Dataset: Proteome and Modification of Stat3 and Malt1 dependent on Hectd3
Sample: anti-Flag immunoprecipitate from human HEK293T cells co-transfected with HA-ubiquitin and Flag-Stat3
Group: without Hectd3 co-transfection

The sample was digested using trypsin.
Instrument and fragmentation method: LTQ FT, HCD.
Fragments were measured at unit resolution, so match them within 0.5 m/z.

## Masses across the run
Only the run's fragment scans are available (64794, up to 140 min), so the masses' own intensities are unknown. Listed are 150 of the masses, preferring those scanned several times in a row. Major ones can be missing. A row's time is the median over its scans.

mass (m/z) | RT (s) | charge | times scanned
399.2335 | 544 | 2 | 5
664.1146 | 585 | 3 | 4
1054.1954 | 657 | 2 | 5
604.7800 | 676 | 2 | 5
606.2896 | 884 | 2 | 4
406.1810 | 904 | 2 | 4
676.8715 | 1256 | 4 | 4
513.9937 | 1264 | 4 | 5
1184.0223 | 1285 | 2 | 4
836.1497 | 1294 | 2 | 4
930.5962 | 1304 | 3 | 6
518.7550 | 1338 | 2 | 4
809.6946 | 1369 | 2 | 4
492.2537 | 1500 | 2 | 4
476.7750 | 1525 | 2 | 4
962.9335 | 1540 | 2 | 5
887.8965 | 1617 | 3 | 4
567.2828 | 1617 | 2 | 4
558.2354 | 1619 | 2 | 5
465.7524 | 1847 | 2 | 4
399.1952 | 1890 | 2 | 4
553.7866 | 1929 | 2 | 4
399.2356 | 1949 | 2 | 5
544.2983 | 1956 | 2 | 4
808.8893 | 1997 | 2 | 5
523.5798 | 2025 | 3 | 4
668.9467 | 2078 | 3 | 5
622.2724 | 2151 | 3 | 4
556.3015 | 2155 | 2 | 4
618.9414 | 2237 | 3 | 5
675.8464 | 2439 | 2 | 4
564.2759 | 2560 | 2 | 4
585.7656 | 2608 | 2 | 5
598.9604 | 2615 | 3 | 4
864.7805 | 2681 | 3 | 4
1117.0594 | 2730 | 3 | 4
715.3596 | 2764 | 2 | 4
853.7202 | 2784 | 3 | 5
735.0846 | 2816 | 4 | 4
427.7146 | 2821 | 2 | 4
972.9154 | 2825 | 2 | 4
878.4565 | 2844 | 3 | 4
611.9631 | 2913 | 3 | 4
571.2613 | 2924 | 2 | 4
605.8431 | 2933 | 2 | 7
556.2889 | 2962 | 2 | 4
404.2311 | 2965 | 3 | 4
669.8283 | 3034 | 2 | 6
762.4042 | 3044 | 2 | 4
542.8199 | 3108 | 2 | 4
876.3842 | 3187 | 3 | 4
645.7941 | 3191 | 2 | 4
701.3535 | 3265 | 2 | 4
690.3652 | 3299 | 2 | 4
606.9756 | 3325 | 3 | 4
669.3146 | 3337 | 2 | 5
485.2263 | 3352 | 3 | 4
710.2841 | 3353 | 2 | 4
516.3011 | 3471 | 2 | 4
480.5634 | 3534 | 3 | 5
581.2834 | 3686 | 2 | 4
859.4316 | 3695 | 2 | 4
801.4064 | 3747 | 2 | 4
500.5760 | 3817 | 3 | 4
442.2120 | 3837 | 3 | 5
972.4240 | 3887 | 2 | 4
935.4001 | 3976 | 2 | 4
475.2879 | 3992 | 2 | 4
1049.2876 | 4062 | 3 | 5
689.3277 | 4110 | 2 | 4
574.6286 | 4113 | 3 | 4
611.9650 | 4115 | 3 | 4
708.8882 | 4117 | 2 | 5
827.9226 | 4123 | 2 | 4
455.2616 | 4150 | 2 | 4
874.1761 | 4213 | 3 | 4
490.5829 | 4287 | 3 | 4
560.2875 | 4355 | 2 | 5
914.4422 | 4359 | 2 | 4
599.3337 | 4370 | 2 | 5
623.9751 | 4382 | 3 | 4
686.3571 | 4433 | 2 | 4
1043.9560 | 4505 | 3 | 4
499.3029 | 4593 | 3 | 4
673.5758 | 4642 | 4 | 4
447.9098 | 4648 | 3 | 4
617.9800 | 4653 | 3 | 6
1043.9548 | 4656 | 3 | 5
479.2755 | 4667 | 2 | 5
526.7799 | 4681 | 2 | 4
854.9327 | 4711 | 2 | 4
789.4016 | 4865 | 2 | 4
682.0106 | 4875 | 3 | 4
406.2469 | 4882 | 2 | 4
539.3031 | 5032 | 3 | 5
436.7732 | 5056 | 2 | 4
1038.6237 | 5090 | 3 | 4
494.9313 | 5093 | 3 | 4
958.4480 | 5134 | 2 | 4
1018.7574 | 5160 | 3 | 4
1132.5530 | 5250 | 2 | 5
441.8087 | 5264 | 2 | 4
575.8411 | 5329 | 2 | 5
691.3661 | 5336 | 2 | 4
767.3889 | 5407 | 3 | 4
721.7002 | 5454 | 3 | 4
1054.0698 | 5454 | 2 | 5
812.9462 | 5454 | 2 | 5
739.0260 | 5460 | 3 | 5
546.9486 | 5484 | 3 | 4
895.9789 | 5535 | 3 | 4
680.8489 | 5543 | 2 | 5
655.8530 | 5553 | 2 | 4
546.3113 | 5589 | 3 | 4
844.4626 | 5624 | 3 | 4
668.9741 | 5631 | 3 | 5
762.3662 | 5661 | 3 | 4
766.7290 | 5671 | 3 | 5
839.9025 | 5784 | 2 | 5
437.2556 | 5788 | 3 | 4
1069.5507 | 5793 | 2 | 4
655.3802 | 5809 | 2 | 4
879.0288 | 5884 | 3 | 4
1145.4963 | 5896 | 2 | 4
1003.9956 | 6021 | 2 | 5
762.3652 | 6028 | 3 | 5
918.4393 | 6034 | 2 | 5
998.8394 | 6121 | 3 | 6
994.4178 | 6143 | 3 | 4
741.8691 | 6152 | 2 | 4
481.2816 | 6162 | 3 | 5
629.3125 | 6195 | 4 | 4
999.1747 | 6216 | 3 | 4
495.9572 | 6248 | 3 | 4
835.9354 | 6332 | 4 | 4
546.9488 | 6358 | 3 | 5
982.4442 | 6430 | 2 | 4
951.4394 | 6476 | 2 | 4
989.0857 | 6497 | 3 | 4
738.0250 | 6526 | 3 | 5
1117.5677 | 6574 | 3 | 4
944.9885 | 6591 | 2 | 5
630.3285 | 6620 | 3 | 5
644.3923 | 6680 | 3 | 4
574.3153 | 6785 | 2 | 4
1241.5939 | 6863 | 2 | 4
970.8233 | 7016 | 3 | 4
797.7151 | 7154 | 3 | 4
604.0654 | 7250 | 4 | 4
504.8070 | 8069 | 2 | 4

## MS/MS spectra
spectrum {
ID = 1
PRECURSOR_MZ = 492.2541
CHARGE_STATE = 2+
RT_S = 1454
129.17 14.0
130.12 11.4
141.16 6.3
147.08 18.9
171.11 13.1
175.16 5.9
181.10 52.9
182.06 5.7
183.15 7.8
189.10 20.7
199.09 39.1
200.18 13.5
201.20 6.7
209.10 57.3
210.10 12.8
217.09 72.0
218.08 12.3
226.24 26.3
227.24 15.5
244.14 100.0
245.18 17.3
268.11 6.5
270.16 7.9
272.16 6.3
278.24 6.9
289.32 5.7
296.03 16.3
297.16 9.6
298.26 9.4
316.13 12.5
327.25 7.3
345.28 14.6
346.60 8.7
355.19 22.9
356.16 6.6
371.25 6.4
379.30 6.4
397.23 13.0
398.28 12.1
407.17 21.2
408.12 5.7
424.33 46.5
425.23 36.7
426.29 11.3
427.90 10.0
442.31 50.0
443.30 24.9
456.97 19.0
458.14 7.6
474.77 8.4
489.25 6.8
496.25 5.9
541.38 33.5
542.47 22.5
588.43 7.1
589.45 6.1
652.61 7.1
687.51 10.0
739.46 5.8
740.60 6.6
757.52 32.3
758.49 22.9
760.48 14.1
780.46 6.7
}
Possible peptides:
- EPSEVPTPK (firm)
From: High mobility group protein HMG-I/HMG-Y (HMGA1, P17096)
Fragment annotation: 129.17 y1-18, 147.08 y1, 199.09 a2, 209.10 b2-18, 226.24 y2-18, 244.14 y2, 345.28 y3, 379.30 y7(2+), 427.90 y8(2+), 442.31 y4, 541.38 y5, 739.46 y7-18, 757.52 y7

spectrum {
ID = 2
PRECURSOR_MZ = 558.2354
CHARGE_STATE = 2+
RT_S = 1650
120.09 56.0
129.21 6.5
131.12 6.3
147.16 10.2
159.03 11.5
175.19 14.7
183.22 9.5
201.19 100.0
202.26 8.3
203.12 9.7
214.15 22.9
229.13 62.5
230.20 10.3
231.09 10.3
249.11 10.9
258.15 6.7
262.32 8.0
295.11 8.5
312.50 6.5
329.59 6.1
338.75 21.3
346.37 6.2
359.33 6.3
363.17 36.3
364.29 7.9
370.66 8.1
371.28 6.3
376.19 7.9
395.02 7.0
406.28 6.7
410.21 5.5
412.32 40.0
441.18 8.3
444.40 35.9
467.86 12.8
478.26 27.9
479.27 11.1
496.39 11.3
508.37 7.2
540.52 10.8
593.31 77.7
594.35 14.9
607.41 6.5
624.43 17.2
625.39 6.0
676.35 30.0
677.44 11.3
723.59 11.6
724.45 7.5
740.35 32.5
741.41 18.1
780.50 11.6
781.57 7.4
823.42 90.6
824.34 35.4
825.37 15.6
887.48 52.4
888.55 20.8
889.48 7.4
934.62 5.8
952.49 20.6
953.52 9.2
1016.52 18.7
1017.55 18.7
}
Possible peptides:
- VEFM[+15.9949]DDTSR (firm)
From: Small ribosomal subunit protein eS28 (RPS28, P62857)
Fragment annotation: 120.09 immonium F, 175.19 y1, 201.19 a2, 229.13 b2, 262.32 y2, 346.37 y3-17, 363.17 y3, 364.29 y3 13C, 370.66 y6(2+), 376.19 b3, 444.40 y7(2+), 478.26 y4, 479.27 y4 13C, 593.31 y5, 594.35 y5 13C, 740.35 y6, 741.41 y6 13C, 887.48 y7, 888.55 y7 13C, 1016.52 y8

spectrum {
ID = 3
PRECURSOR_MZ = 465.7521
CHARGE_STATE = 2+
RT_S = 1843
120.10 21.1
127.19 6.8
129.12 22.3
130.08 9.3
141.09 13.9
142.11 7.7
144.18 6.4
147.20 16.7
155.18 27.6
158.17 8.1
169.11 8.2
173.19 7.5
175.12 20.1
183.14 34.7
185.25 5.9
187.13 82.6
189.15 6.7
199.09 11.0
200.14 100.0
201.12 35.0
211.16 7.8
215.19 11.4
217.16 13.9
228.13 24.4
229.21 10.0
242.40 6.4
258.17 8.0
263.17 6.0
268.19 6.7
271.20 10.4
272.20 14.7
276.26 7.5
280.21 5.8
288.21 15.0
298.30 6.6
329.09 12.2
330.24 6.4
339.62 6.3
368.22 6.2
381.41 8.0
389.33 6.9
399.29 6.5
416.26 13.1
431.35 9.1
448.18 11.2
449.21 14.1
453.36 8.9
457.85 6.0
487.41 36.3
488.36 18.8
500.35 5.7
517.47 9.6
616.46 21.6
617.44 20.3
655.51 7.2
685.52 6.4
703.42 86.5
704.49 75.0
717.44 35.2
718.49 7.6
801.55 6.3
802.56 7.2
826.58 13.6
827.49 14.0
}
Possible peptides:
- NLSEAQLR (firm)
From: Calmodulin-like protein 5 (CALML5, Q9NZT1), a common contaminant
Fragment annotation: 175.12 y1, 200.14 a2, 211.16 b2-17, 228.13 b2, 271.20 y2-17, 288.21 y2, 298.30 b3-17, 399.29 y3-17, 416.26 y3, 487.41 y4, 616.46 y5, 685.52 y6-18, 703.42 y6

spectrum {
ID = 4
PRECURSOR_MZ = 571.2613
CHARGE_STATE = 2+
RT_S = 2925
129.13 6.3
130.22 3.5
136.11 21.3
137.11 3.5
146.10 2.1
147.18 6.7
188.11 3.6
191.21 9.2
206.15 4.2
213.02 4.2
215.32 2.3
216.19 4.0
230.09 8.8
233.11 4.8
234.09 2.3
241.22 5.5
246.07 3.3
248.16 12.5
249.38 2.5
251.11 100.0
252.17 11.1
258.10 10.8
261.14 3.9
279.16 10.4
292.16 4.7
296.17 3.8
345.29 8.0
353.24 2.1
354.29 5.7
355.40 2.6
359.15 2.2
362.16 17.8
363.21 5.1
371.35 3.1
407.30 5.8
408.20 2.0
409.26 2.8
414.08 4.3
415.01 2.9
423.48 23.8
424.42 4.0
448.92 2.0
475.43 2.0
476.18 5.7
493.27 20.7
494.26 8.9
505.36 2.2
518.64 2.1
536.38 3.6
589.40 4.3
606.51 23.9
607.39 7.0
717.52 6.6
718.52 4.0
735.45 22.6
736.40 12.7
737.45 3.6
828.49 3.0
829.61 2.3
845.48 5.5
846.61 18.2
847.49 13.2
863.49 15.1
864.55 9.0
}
Possible peptides:
- DYQELMNTK (firm)
From: Keratin, type II cytoskeletal 1 (KRT1, P04264) (or a close relative), a common contaminant
Fragment annotation: 129.13 y1-18, 136.11 immonium Y, 147.18 y1, 248.16 y2, 251.11 a2, 261.14 b2-18, 279.16 b2, 345.29 y3-17, 362.16 y3, 363.21 y3 13C, 407.30 b3, 408.20 b3 13C, 423.48 y7-18(2+), 493.27 y4, 494.26 y4 13C, 536.38 b4, 589.40 y5-17, 606.51 y5, 607.39 y5 13C, 735.45 y6, 736.40 y6 13C, 845.48 y7-18, 863.49 y7, 864.55 y7 13C

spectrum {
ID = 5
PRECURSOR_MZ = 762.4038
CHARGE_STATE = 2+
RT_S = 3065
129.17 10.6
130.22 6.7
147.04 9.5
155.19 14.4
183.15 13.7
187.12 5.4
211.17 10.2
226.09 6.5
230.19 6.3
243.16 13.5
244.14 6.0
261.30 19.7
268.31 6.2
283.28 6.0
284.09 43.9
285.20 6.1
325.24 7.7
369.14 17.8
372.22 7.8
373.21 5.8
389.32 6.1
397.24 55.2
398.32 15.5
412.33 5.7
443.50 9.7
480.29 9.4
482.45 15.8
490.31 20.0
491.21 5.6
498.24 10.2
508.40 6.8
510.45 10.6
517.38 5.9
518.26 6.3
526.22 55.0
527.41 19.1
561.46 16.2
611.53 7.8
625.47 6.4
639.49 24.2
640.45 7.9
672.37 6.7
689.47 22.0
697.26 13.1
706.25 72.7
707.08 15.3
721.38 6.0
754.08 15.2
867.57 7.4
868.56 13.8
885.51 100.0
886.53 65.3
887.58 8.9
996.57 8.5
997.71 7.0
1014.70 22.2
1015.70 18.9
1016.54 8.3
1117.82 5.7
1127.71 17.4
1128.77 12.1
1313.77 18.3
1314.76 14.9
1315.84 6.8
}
Possible peptides:
- LPGELEPVQATQNK (firm)
From: Eukaryotic translation initiation factor 3 subunit G (EIF3G, O75821)
Fragment annotation: 129.17 y1-18, 147.04 y1, 183.15 a2, 211.17 b2, 243.16 y2-18, 261.30 y2, 268.31 b3, 372.22 y3-17, 389.32 y3, 397.24 b4, 398.32 b4 13C, 443.50 y8(2+), 482.45 a5, 490.31 y4, 491.21 y4 13C, 510.45 b5, 561.46 y5, 611.53 a6, 639.49 b6, 640.45 b6 13C, 672.37 y6-17, 689.47 y6, 706.25 y13(2+), 867.57 y8-18, 868.56 y8-17, 885.51 y8, 886.53 y8 13C, 996.57 y9-18, 1014.70 y9, 1117.82 b11-18, 1127.71 y10, 1128.77 y10 13C, 1313.77 y12, 1314.76 y12 13C

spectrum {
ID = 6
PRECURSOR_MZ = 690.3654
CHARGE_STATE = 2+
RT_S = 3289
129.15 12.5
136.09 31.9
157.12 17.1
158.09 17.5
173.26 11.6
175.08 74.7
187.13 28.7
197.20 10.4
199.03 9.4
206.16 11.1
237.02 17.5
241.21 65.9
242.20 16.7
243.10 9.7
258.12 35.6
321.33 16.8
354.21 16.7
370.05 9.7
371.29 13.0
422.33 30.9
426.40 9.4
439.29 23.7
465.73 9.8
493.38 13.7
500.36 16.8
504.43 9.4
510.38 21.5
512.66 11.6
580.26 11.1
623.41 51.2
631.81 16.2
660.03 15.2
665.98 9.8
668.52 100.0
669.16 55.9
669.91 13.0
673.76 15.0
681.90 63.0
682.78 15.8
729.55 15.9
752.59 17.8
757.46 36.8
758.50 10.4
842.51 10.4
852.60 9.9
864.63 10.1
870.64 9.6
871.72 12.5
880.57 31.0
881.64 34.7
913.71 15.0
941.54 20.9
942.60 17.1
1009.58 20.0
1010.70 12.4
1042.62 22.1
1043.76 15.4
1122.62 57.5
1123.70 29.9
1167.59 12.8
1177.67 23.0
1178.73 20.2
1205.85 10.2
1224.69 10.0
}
Possible peptides:
- TRLEQEIATYR (firm)
From: Keratin, type I cytoskeletal 14 (KRT14, P02533) (or a close relative), a common contaminant
Fragment annotation: 136.09 immonium Y, 157.12 y1-18, 175.08 y1, 241.21 b2-17, 258.12 b2, 354.21 b3-17, 371.29 b3, 439.29 y3, 500.36 b4, 510.38 y4, 623.41 y5, 752.59 y6, 757.46 b6, 758.50 b6 13C, 842.51 a7, 852.60 b7-18, 870.64 b7, 880.57 y7, 941.54 b8, 1009.58 y8, 1010.70 y8 13C, 1042.62 b9, 1043.76 b9 13C, 1122.62 y9, 1123.70 y9 13C, 1177.67 a10

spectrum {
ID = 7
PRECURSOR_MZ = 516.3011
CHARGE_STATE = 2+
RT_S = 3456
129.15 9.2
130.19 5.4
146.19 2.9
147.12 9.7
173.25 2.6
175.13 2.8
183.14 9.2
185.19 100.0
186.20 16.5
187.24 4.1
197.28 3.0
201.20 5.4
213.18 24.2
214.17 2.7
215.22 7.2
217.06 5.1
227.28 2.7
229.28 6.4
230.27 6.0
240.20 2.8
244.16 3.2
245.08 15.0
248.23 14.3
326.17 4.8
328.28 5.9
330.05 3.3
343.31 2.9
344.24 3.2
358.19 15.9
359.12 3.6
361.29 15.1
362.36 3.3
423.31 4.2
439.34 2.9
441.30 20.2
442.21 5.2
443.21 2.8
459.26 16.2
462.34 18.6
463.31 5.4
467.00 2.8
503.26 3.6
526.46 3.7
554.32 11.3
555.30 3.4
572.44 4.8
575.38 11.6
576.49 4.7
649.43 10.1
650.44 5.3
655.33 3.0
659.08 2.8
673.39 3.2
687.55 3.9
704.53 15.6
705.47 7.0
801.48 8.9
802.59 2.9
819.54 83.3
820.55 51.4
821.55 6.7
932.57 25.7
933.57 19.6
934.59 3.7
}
Possible peptides:
- VLDELTLTK (firm)
From: Keratin, type I cytoskeletal 10 (KRT10, P13645) (or a close relative), a common contaminant
Fragment annotation: 129.15 y1-18, 147.12 y1, 185.19 a2, 213.18 b2, 248.23 y2, 328.28 b3, 343.31 y3-18, 361.29 y3, 362.36 y3 13C, 439.34 b4-18, 462.34 y4, 463.31 y4 13C, 575.38 y5, 576.49 y5 13C, 704.53 y6, 705.47 y6 13C, 801.48 y7-18, 802.59 y7-18 13C, 819.54 y7, 820.55 y7 13C, 932.57 y8, 933.57 y8 13C

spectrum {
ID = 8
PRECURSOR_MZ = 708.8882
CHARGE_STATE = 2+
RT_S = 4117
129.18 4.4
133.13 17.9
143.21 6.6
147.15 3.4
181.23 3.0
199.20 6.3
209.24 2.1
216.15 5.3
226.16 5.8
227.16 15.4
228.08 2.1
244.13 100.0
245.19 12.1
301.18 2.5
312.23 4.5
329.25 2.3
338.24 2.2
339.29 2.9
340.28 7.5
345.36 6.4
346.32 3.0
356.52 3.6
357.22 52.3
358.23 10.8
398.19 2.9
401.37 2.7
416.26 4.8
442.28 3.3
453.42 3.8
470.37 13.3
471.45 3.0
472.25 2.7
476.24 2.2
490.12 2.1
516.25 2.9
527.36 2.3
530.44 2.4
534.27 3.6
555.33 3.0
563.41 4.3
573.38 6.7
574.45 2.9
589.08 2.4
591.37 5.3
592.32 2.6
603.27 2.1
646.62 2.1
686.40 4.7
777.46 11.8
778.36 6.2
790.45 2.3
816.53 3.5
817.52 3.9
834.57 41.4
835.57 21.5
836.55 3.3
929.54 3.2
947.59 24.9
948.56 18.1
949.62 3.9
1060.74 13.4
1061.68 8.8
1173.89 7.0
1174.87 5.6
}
Possible peptides:
- DQLLLGPTYATPK (firm)
From: Trifunctional enzyme subunit beta, mitochondrial (HADHB, P55084)
Fragment annotation: 129.18 y1-18, 147.15 y1, 216.15 a2, 227.16 b2-17, 244.13 b2 or y2, 329.25 a3, 339.29 b3-18, 340.28 b3-17, 345.36 y3, 357.22 b3, 358.23 b3 13C, 416.26 y4, 442.28 a4, 453.42 b4-17, 470.37 b4, 471.45 b4 13C, 777.46 y7, 778.36 y7 13C, 816.53 y8-18, 817.52 y8-17, 834.57 y8, 835.57 y8 13C, 929.54 y9-18, 947.59 y9, 948.56 y9 13C, 1060.74 y10, 1061.68 y10 13C

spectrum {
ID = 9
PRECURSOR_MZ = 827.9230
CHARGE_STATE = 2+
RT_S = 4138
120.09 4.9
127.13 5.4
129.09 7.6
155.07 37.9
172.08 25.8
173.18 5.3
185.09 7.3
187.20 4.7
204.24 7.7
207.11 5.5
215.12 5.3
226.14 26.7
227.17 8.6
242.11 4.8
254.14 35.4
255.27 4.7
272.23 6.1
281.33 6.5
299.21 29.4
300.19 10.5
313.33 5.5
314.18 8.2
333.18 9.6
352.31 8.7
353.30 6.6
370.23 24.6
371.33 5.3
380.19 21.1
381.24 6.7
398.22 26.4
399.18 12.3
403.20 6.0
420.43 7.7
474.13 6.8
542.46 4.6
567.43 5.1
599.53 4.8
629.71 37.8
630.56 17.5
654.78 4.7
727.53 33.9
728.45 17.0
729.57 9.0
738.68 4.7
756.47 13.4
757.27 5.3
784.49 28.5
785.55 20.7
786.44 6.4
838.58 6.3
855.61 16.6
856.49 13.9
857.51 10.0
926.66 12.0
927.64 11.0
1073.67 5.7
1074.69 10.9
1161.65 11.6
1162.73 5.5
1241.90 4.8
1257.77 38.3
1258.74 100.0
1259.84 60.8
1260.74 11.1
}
Possible peptides:
- GSPGVPSFAAGPPISEGK (firm)
From: Corneodesmosin (CDSN, Q15517), a common contaminant
Fragment annotation: 120.09 immonium F, 127.13 b2-18, 187.20 y2-17, 204.24 y2, 242.11 b3, 281.33 b4-18, 299.21 b4, 333.18 y3, 370.23 a5, 380.19 b5-18, 398.22 b5, 403.20 y4-17, 420.43 y4, 629.71 y13(2+), 727.53 y7, 728.45 y7 13C, 784.49 y8, 838.58 y9-17, 855.61 y9, 926.66 y10, 1073.67 y11, 1257.77 y13

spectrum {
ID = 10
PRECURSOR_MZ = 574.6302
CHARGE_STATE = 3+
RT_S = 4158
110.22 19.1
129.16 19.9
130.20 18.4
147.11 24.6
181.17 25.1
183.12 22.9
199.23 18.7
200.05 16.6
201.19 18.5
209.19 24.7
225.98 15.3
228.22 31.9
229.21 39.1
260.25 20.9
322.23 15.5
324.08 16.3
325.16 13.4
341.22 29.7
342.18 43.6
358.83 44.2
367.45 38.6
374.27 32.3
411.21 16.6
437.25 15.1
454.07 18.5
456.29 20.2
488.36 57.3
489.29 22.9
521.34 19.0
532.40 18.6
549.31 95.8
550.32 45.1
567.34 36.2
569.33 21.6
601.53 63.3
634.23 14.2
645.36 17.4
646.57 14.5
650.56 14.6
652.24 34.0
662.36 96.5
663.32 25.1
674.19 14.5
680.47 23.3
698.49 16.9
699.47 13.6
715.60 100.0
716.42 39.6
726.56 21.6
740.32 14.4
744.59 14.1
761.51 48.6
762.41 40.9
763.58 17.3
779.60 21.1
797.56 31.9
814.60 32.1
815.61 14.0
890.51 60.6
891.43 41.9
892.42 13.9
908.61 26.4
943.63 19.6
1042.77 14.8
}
Possible peptides:
- ENDAHLVEVNLNNIK (firm)
From: Tropomodulin-3 (TMOD3, Q9NYL9)
Fragment annotation: 110.22 immonium H, 129.16 y1-18, 147.11 y1, 260.25 y2, 374.27 y3, 488.36 y4, 489.29 y4 13C, 549.31 b5-18, 550.32 b5-18 13C, 567.34 b5, 601.53 y5, 662.36 b6-18, 663.32 b6-18 13C, 680.47 b6, 698.49 y6-17, 715.60 y6, 716.42 y6 13C, 740.32 y13(2+), 779.60 b7 or b14-18(2+), 814.60 y7, 815.61 y7 13C, 908.61 b8, 943.63 y8, 1042.77 y9

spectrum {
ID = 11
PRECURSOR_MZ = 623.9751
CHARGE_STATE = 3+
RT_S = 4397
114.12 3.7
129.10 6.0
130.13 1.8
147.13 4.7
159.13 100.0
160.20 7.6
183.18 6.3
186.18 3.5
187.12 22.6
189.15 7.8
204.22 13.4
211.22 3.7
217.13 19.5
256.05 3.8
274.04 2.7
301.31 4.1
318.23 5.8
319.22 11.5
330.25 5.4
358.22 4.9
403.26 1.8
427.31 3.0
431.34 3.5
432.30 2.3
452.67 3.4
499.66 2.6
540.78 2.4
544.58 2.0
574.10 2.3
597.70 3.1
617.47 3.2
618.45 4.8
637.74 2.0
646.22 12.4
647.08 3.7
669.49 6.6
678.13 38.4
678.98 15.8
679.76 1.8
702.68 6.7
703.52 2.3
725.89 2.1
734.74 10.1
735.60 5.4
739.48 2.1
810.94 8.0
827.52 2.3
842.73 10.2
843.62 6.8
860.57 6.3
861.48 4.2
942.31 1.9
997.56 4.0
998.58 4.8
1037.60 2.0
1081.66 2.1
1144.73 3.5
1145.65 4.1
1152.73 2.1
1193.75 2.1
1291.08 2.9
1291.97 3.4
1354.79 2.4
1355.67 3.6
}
Possible peptides:
- SVSELPIM[+15.9949]HQDWLNGK (firm)
Fragment annotation: 147.13 y1, 159.13 immonium W, 186.18 y2-18, 187.12 b2, 204.22 y2, 318.23 y3, 403.26 b4, 431.34 y4, 617.47 y5, 678.13 y11(2+), 734.74 y12(2+), 842.73 y14(2+), 860.57 y7, 861.48 y7 13C, 997.56 y8, 1144.73 y9, 1354.79 y11

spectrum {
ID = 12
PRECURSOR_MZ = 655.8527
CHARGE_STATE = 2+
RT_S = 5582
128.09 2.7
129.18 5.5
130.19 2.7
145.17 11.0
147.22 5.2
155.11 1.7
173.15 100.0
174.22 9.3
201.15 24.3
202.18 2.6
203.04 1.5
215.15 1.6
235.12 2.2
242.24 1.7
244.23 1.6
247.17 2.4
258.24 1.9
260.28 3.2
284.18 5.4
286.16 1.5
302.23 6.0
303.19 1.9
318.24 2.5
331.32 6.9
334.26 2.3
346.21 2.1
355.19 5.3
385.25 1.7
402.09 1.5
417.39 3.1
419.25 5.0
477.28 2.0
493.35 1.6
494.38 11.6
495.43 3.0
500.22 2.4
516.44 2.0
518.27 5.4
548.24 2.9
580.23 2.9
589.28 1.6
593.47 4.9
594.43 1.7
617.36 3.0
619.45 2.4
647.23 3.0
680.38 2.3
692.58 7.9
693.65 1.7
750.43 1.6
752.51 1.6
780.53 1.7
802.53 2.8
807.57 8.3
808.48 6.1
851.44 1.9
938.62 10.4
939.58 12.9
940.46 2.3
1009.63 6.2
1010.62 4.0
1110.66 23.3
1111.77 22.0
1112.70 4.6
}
Possible peptides:
- TVTAMDVVYALK (firm)
From: Histone H4 (H4C1, P62805)
Fragment annotation: 129.18 y1-18, 147.22 y1, 173.15 a2, 201.15 b2, 260.28 y2, 284.18 b3-18, 302.23 b3, 331.32 y3, 355.19 b4-18, 477.28 y4-17, 494.38 y4, 495.43 y4 13C, 593.47 y5, 594.43 y5 13C, 619.45 b6, 692.58 y6, 693.65 y6 13C, 807.57 y7, 938.62 y8, 1009.63 y9, 1010.62 y9 13C, 1110.66 y10

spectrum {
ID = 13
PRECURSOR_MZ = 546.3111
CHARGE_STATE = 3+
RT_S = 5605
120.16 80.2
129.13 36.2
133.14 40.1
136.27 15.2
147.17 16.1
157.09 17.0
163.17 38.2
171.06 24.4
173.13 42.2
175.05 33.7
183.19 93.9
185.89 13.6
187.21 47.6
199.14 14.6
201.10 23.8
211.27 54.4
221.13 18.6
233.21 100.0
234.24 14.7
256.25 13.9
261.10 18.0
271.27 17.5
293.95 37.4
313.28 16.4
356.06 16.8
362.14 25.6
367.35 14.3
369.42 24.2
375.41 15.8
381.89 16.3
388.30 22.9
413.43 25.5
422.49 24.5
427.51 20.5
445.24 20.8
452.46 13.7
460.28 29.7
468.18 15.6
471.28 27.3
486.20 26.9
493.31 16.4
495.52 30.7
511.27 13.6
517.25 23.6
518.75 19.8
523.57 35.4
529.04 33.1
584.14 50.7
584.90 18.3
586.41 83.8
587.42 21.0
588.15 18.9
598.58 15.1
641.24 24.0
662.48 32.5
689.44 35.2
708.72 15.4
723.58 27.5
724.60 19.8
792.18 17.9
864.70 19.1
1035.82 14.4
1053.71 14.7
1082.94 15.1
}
Possible peptides:
- LFPLIQAMHPTLAGK (firm)
From: Polyadenylate-binding protein 1 (PABPC1, P11940) (or a close relative)
Fragment annotation: 120.16 immonium F, 129.13 y1-18, 147.17 y1, 233.21 a2, 261.10 b2, 293.95 y6(2+), 362.14 y7(2+), 388.30 y4, 427.51 y12(3+) or y8(2+), 471.28 b4, 584.14 y11(2+), 586.41 y6, 587.42 y6 13C, 723.58 y7, 1053.71 y10

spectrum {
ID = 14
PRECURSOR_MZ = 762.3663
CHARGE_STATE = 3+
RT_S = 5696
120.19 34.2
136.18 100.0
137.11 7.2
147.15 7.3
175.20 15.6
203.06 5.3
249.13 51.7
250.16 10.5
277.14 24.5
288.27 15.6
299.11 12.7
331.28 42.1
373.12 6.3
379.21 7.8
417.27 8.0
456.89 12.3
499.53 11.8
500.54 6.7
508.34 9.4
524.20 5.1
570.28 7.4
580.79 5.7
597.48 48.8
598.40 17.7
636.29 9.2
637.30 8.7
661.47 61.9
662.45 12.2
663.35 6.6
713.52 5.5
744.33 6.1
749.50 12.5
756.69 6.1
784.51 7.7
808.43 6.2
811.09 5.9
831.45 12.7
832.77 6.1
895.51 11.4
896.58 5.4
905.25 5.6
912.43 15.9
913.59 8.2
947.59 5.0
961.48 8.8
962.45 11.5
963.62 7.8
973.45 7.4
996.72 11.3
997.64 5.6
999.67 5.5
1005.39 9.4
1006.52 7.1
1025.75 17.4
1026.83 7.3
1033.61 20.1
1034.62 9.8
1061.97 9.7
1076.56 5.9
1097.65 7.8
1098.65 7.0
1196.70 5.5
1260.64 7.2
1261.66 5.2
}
Possible peptides:
- YLEQLHQLYSDSFPM[+15.9949]ELR (firm)
From: Signal transducer and activator of transcription 3 (STAT3, P40763)
Fragment annotation: 120.19 immonium F, 136.18 immonium Y, 175.20 y1, 249.13 a2, 277.14 b2, 288.27 y2, 331.28 y5(2+), 417.27 y3, 456.89 b7(2+), 661.47 y5, 662.45 y5 13C, 784.51 b6, 808.43 y6, 811.09 y13-18(2+), 895.51 y7, 896.58 y7 13C, 912.43 b7, 913.59 b7 13C, 999.67 b16(2+), 1005.39 y16(2+), 1025.75 b8, 1026.83 b8 13C, 1061.97 y17(2+), 1097.65 y9, 1260.64 y10, 1261.66 y10 13C

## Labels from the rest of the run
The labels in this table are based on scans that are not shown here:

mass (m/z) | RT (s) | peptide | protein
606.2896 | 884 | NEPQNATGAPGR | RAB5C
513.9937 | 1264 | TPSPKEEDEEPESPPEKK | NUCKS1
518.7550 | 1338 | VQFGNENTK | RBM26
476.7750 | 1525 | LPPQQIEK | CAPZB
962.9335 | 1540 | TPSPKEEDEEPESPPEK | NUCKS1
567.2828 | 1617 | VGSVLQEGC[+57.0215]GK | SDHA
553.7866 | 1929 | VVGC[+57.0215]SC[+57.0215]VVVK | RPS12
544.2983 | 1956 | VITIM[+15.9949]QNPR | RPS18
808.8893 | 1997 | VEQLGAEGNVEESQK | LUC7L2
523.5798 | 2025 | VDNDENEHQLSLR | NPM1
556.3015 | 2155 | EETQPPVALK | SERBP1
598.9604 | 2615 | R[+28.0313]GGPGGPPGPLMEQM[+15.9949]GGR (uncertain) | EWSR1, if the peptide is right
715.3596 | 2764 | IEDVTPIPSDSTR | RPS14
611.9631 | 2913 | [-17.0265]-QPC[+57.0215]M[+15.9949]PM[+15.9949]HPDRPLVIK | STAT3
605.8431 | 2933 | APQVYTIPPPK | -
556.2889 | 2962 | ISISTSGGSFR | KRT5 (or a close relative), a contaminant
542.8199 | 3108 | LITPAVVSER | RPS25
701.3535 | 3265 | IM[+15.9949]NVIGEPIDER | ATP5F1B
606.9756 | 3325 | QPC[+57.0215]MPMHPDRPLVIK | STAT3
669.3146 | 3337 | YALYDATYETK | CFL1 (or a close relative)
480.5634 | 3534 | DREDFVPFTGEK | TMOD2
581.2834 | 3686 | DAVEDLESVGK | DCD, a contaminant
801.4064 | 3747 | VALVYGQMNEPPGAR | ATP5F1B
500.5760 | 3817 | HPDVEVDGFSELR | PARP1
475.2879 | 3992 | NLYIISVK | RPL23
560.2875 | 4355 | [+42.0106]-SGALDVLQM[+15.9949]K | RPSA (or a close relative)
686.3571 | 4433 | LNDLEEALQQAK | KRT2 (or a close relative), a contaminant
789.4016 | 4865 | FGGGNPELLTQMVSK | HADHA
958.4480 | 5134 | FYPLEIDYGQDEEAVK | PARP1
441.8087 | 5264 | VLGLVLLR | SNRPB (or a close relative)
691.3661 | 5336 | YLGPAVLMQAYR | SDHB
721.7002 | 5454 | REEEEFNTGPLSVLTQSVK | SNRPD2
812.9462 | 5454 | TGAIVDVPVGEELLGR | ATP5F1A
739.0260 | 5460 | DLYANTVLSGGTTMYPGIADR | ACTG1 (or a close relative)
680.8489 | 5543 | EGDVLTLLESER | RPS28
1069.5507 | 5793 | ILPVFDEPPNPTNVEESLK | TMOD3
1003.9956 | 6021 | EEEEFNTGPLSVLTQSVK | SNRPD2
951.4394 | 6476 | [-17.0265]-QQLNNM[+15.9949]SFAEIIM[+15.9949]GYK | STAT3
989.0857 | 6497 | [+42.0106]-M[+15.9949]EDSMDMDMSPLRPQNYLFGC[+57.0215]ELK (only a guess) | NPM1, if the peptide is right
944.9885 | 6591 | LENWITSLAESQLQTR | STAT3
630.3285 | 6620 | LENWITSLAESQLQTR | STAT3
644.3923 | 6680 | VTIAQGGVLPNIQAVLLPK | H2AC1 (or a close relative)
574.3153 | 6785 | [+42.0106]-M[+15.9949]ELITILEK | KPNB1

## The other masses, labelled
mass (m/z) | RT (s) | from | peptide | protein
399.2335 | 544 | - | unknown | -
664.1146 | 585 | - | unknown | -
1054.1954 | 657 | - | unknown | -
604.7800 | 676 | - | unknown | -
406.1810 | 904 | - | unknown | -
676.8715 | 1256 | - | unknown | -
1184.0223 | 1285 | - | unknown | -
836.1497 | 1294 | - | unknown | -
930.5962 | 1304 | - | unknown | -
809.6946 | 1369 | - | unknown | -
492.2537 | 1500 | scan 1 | EPSEVPTPK | HMGA1
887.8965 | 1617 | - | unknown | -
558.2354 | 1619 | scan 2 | VEFM[+15.9949]DDTSR | RPS28
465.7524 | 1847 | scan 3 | NLSEAQLR | CALML5, a contaminant
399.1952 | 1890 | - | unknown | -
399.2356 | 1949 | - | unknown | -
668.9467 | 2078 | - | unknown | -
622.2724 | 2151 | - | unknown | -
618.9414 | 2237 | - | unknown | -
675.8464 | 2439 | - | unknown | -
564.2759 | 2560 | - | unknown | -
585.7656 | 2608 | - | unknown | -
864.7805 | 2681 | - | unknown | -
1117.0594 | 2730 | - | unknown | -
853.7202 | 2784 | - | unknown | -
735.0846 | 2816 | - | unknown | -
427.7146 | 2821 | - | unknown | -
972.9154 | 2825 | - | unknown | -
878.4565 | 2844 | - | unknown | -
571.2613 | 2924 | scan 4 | DYQELMNTK | KRT1 (or a close relative), a contaminant
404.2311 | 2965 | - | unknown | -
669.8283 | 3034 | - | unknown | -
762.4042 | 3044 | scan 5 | LPGELEPVQATQNK | EIF3G
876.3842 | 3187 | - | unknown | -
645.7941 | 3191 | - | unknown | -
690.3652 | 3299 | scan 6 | TRLEQEIATYR | KRT14 (or a close relative), a contaminant
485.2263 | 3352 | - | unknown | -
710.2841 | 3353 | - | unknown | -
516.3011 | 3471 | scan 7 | VLDELTLTK | KRT10 (or a close relative), a contaminant
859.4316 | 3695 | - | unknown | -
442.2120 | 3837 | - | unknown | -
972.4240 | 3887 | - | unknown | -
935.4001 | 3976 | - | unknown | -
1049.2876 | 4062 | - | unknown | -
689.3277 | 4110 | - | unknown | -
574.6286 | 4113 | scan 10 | ENDAHLVEVNLNNIK | TMOD3
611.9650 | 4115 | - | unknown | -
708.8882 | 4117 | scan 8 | DQLLLGPTYATPK | HADHB
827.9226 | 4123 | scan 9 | GSPGVPSFAAGPPISEGK | CDSN, a contaminant
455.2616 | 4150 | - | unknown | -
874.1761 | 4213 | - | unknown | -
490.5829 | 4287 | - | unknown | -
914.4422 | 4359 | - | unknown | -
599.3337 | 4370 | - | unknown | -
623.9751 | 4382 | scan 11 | SVSELPIM[+15.9949]HQDWLNGK | -
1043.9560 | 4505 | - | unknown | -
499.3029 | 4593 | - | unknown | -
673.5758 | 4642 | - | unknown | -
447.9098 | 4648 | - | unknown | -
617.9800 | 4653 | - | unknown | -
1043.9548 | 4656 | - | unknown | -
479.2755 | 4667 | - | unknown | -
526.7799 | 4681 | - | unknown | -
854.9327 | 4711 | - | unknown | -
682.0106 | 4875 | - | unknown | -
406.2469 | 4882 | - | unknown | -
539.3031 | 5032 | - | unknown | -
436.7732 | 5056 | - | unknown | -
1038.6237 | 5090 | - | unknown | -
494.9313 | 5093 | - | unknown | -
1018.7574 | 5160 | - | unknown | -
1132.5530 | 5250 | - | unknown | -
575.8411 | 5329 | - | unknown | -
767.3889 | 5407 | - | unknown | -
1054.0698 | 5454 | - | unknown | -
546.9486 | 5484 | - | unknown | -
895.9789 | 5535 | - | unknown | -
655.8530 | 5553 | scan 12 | TVTAMDVVYALK | H4C1
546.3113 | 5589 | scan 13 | LFPLIQAMHPTLAGK | PABPC1 (or a close relative)
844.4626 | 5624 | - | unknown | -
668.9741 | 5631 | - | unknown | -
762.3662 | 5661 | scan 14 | YLEQLHQLYSDSFPM[+15.9949]ELR | STAT3
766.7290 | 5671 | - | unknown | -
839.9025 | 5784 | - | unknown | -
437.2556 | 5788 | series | probably a PEG-type polymer or detergent, one of a series with steps of C2H4O | -
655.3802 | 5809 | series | probably a PEG-type polymer or detergent, one of a series with steps of C2H4O | -
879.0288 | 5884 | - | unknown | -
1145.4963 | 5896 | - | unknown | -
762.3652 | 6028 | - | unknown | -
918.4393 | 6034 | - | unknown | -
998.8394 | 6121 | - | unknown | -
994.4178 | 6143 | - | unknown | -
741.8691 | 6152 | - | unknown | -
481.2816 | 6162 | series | probably a PEG-type polymer or detergent, one of a series with steps of C2H4O | -
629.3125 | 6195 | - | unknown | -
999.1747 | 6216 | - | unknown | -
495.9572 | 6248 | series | probably a PEG-type polymer or detergent, one of a series with steps of C2H4O | -
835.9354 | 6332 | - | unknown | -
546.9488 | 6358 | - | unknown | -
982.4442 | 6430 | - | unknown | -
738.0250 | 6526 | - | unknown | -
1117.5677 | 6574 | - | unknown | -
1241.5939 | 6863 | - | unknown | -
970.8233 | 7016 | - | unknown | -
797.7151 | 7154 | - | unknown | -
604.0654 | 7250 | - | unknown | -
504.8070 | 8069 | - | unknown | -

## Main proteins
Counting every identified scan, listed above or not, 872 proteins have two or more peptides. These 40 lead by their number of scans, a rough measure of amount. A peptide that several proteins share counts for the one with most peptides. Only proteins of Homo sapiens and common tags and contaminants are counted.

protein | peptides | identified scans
Signal transducer and activator of transcription 3 (STAT3, P40763) | 58 | 372
Keratin, type II cytoskeletal 1 (KRT1, P04264), a common contaminant | 55 | 169
Keratin, type I cytoskeletal 9 (KRT9, P35527), a common contaminant | 42 | 126
ATP synthase F(1) complex subunit beta, mitochondrial (ATP5F1B, P06576) | 21 | 86
Actin, cytoplasmic 2 (ACTG1, P63261) | 19 | 80
Hornerin (HRNR, Q86YZ3), a common contaminant | 39 | 68
Nuclear ubiquitous casein and cyclin-dependent kinase substrate 1 (NUCKS1, Q9H1E3) | 23 | 67
Keratin, type II cytoskeletal 2 epidermal (KRT2, P35908), a common contaminant | 31 | 64
Heat shock cognate 71 kDa protein (HSPA8, P11142) | 28 | 58
Keratin, type I cytoskeletal 14 (KRT14, P02533), a common contaminant | 32 | 52
Keratin, type I cytoskeletal 10 (KRT10, P13645), a common contaminant | 25 | 51
SERPINE1 mRNA-binding protein 1 (SERBP1, Q8NC51) | 22 | 48
Keratin, type II cytoskeletal 6A (KRT6A, P02538), a common contaminant | 26 | 45
Nucleolin (NCL, P19338) | 28 | 44
ATP synthase F(1) complex subunit alpha, mitochondrial (ATP5F1A, P25705) | 21 | 44
Desmoplakin (DSP, P15924) | 39 | 43
DNA damage-binding protein 1 (DDB1, Q16531) | 31 | 41
60 kDa heat shock protein, mitochondrial (HSPD1, P10809) | 23 | 40
Myosin-10 (MYH10, P35580) | 34 | 39
Vimentin (VIM, P08670) | 22 | 39
Protein RCC2 (RCC2, Q9P258) | 22 | 38
Tropomodulin-3 (TMOD3, Q9NYL9) | 20 | 38
Heat shock 70 kDa protein 1A (HSPA1A, P0DMV8) | 20 | 36
Protease 1 (P15636, Achromobacter lyticus), a common contaminant | 17 | 35
Keratin, type I cytoskeletal 16 (KRT16, P08779), a common contaminant | 18 | 32
Putative RNA-binding protein Luc7-like 2 (LUC7L2, Q9Y383) | 14 | 32
Trypsin (P00761, Sus scrofa), a common contaminant | 7 | 32
Keratin, type II cytoskeletal 5 (KRT5, P13647), a common contaminant | 17 | 31
Polyadenylate-binding protein 1 (PABPC1, P11940) | 20 | 30
Tubulin beta chain (TUBB, P07437) | 15 | 30
Peroxiredoxin-1 (PRDX1, Q06830) | 13 | 30
Endoplasmic reticulum chaperone BiP (HSPA5, P11021) | 17 | 29
F-actin-capping protein subunit beta (CAPZB, P47756) | 13 | 28
Elongation factor 1-alpha 1 (EEF1A1, P68104) (or a close relative) | 12 | 28
Stress-70 protein, mitochondrial (HSPA9, P38646) | 19 | 27
Myristoylated alanine-rich C-kinase substrate (MARCKS, P29966) | 12 | 26
THO complex subunit 4 (ALYREF, Q86V81) | 10 | 26
Far upstream element-binding protein 2 (KHSRP, Q92945) | 19 | 25
Poly(U)-binding-splicing factor PUF60 (PUF60, Q9UHX1) | 13 | 24
ATP synthase peripheral stalk subunit OSCP, mitochondrial (ATP5PO, P48047) | 11 | 24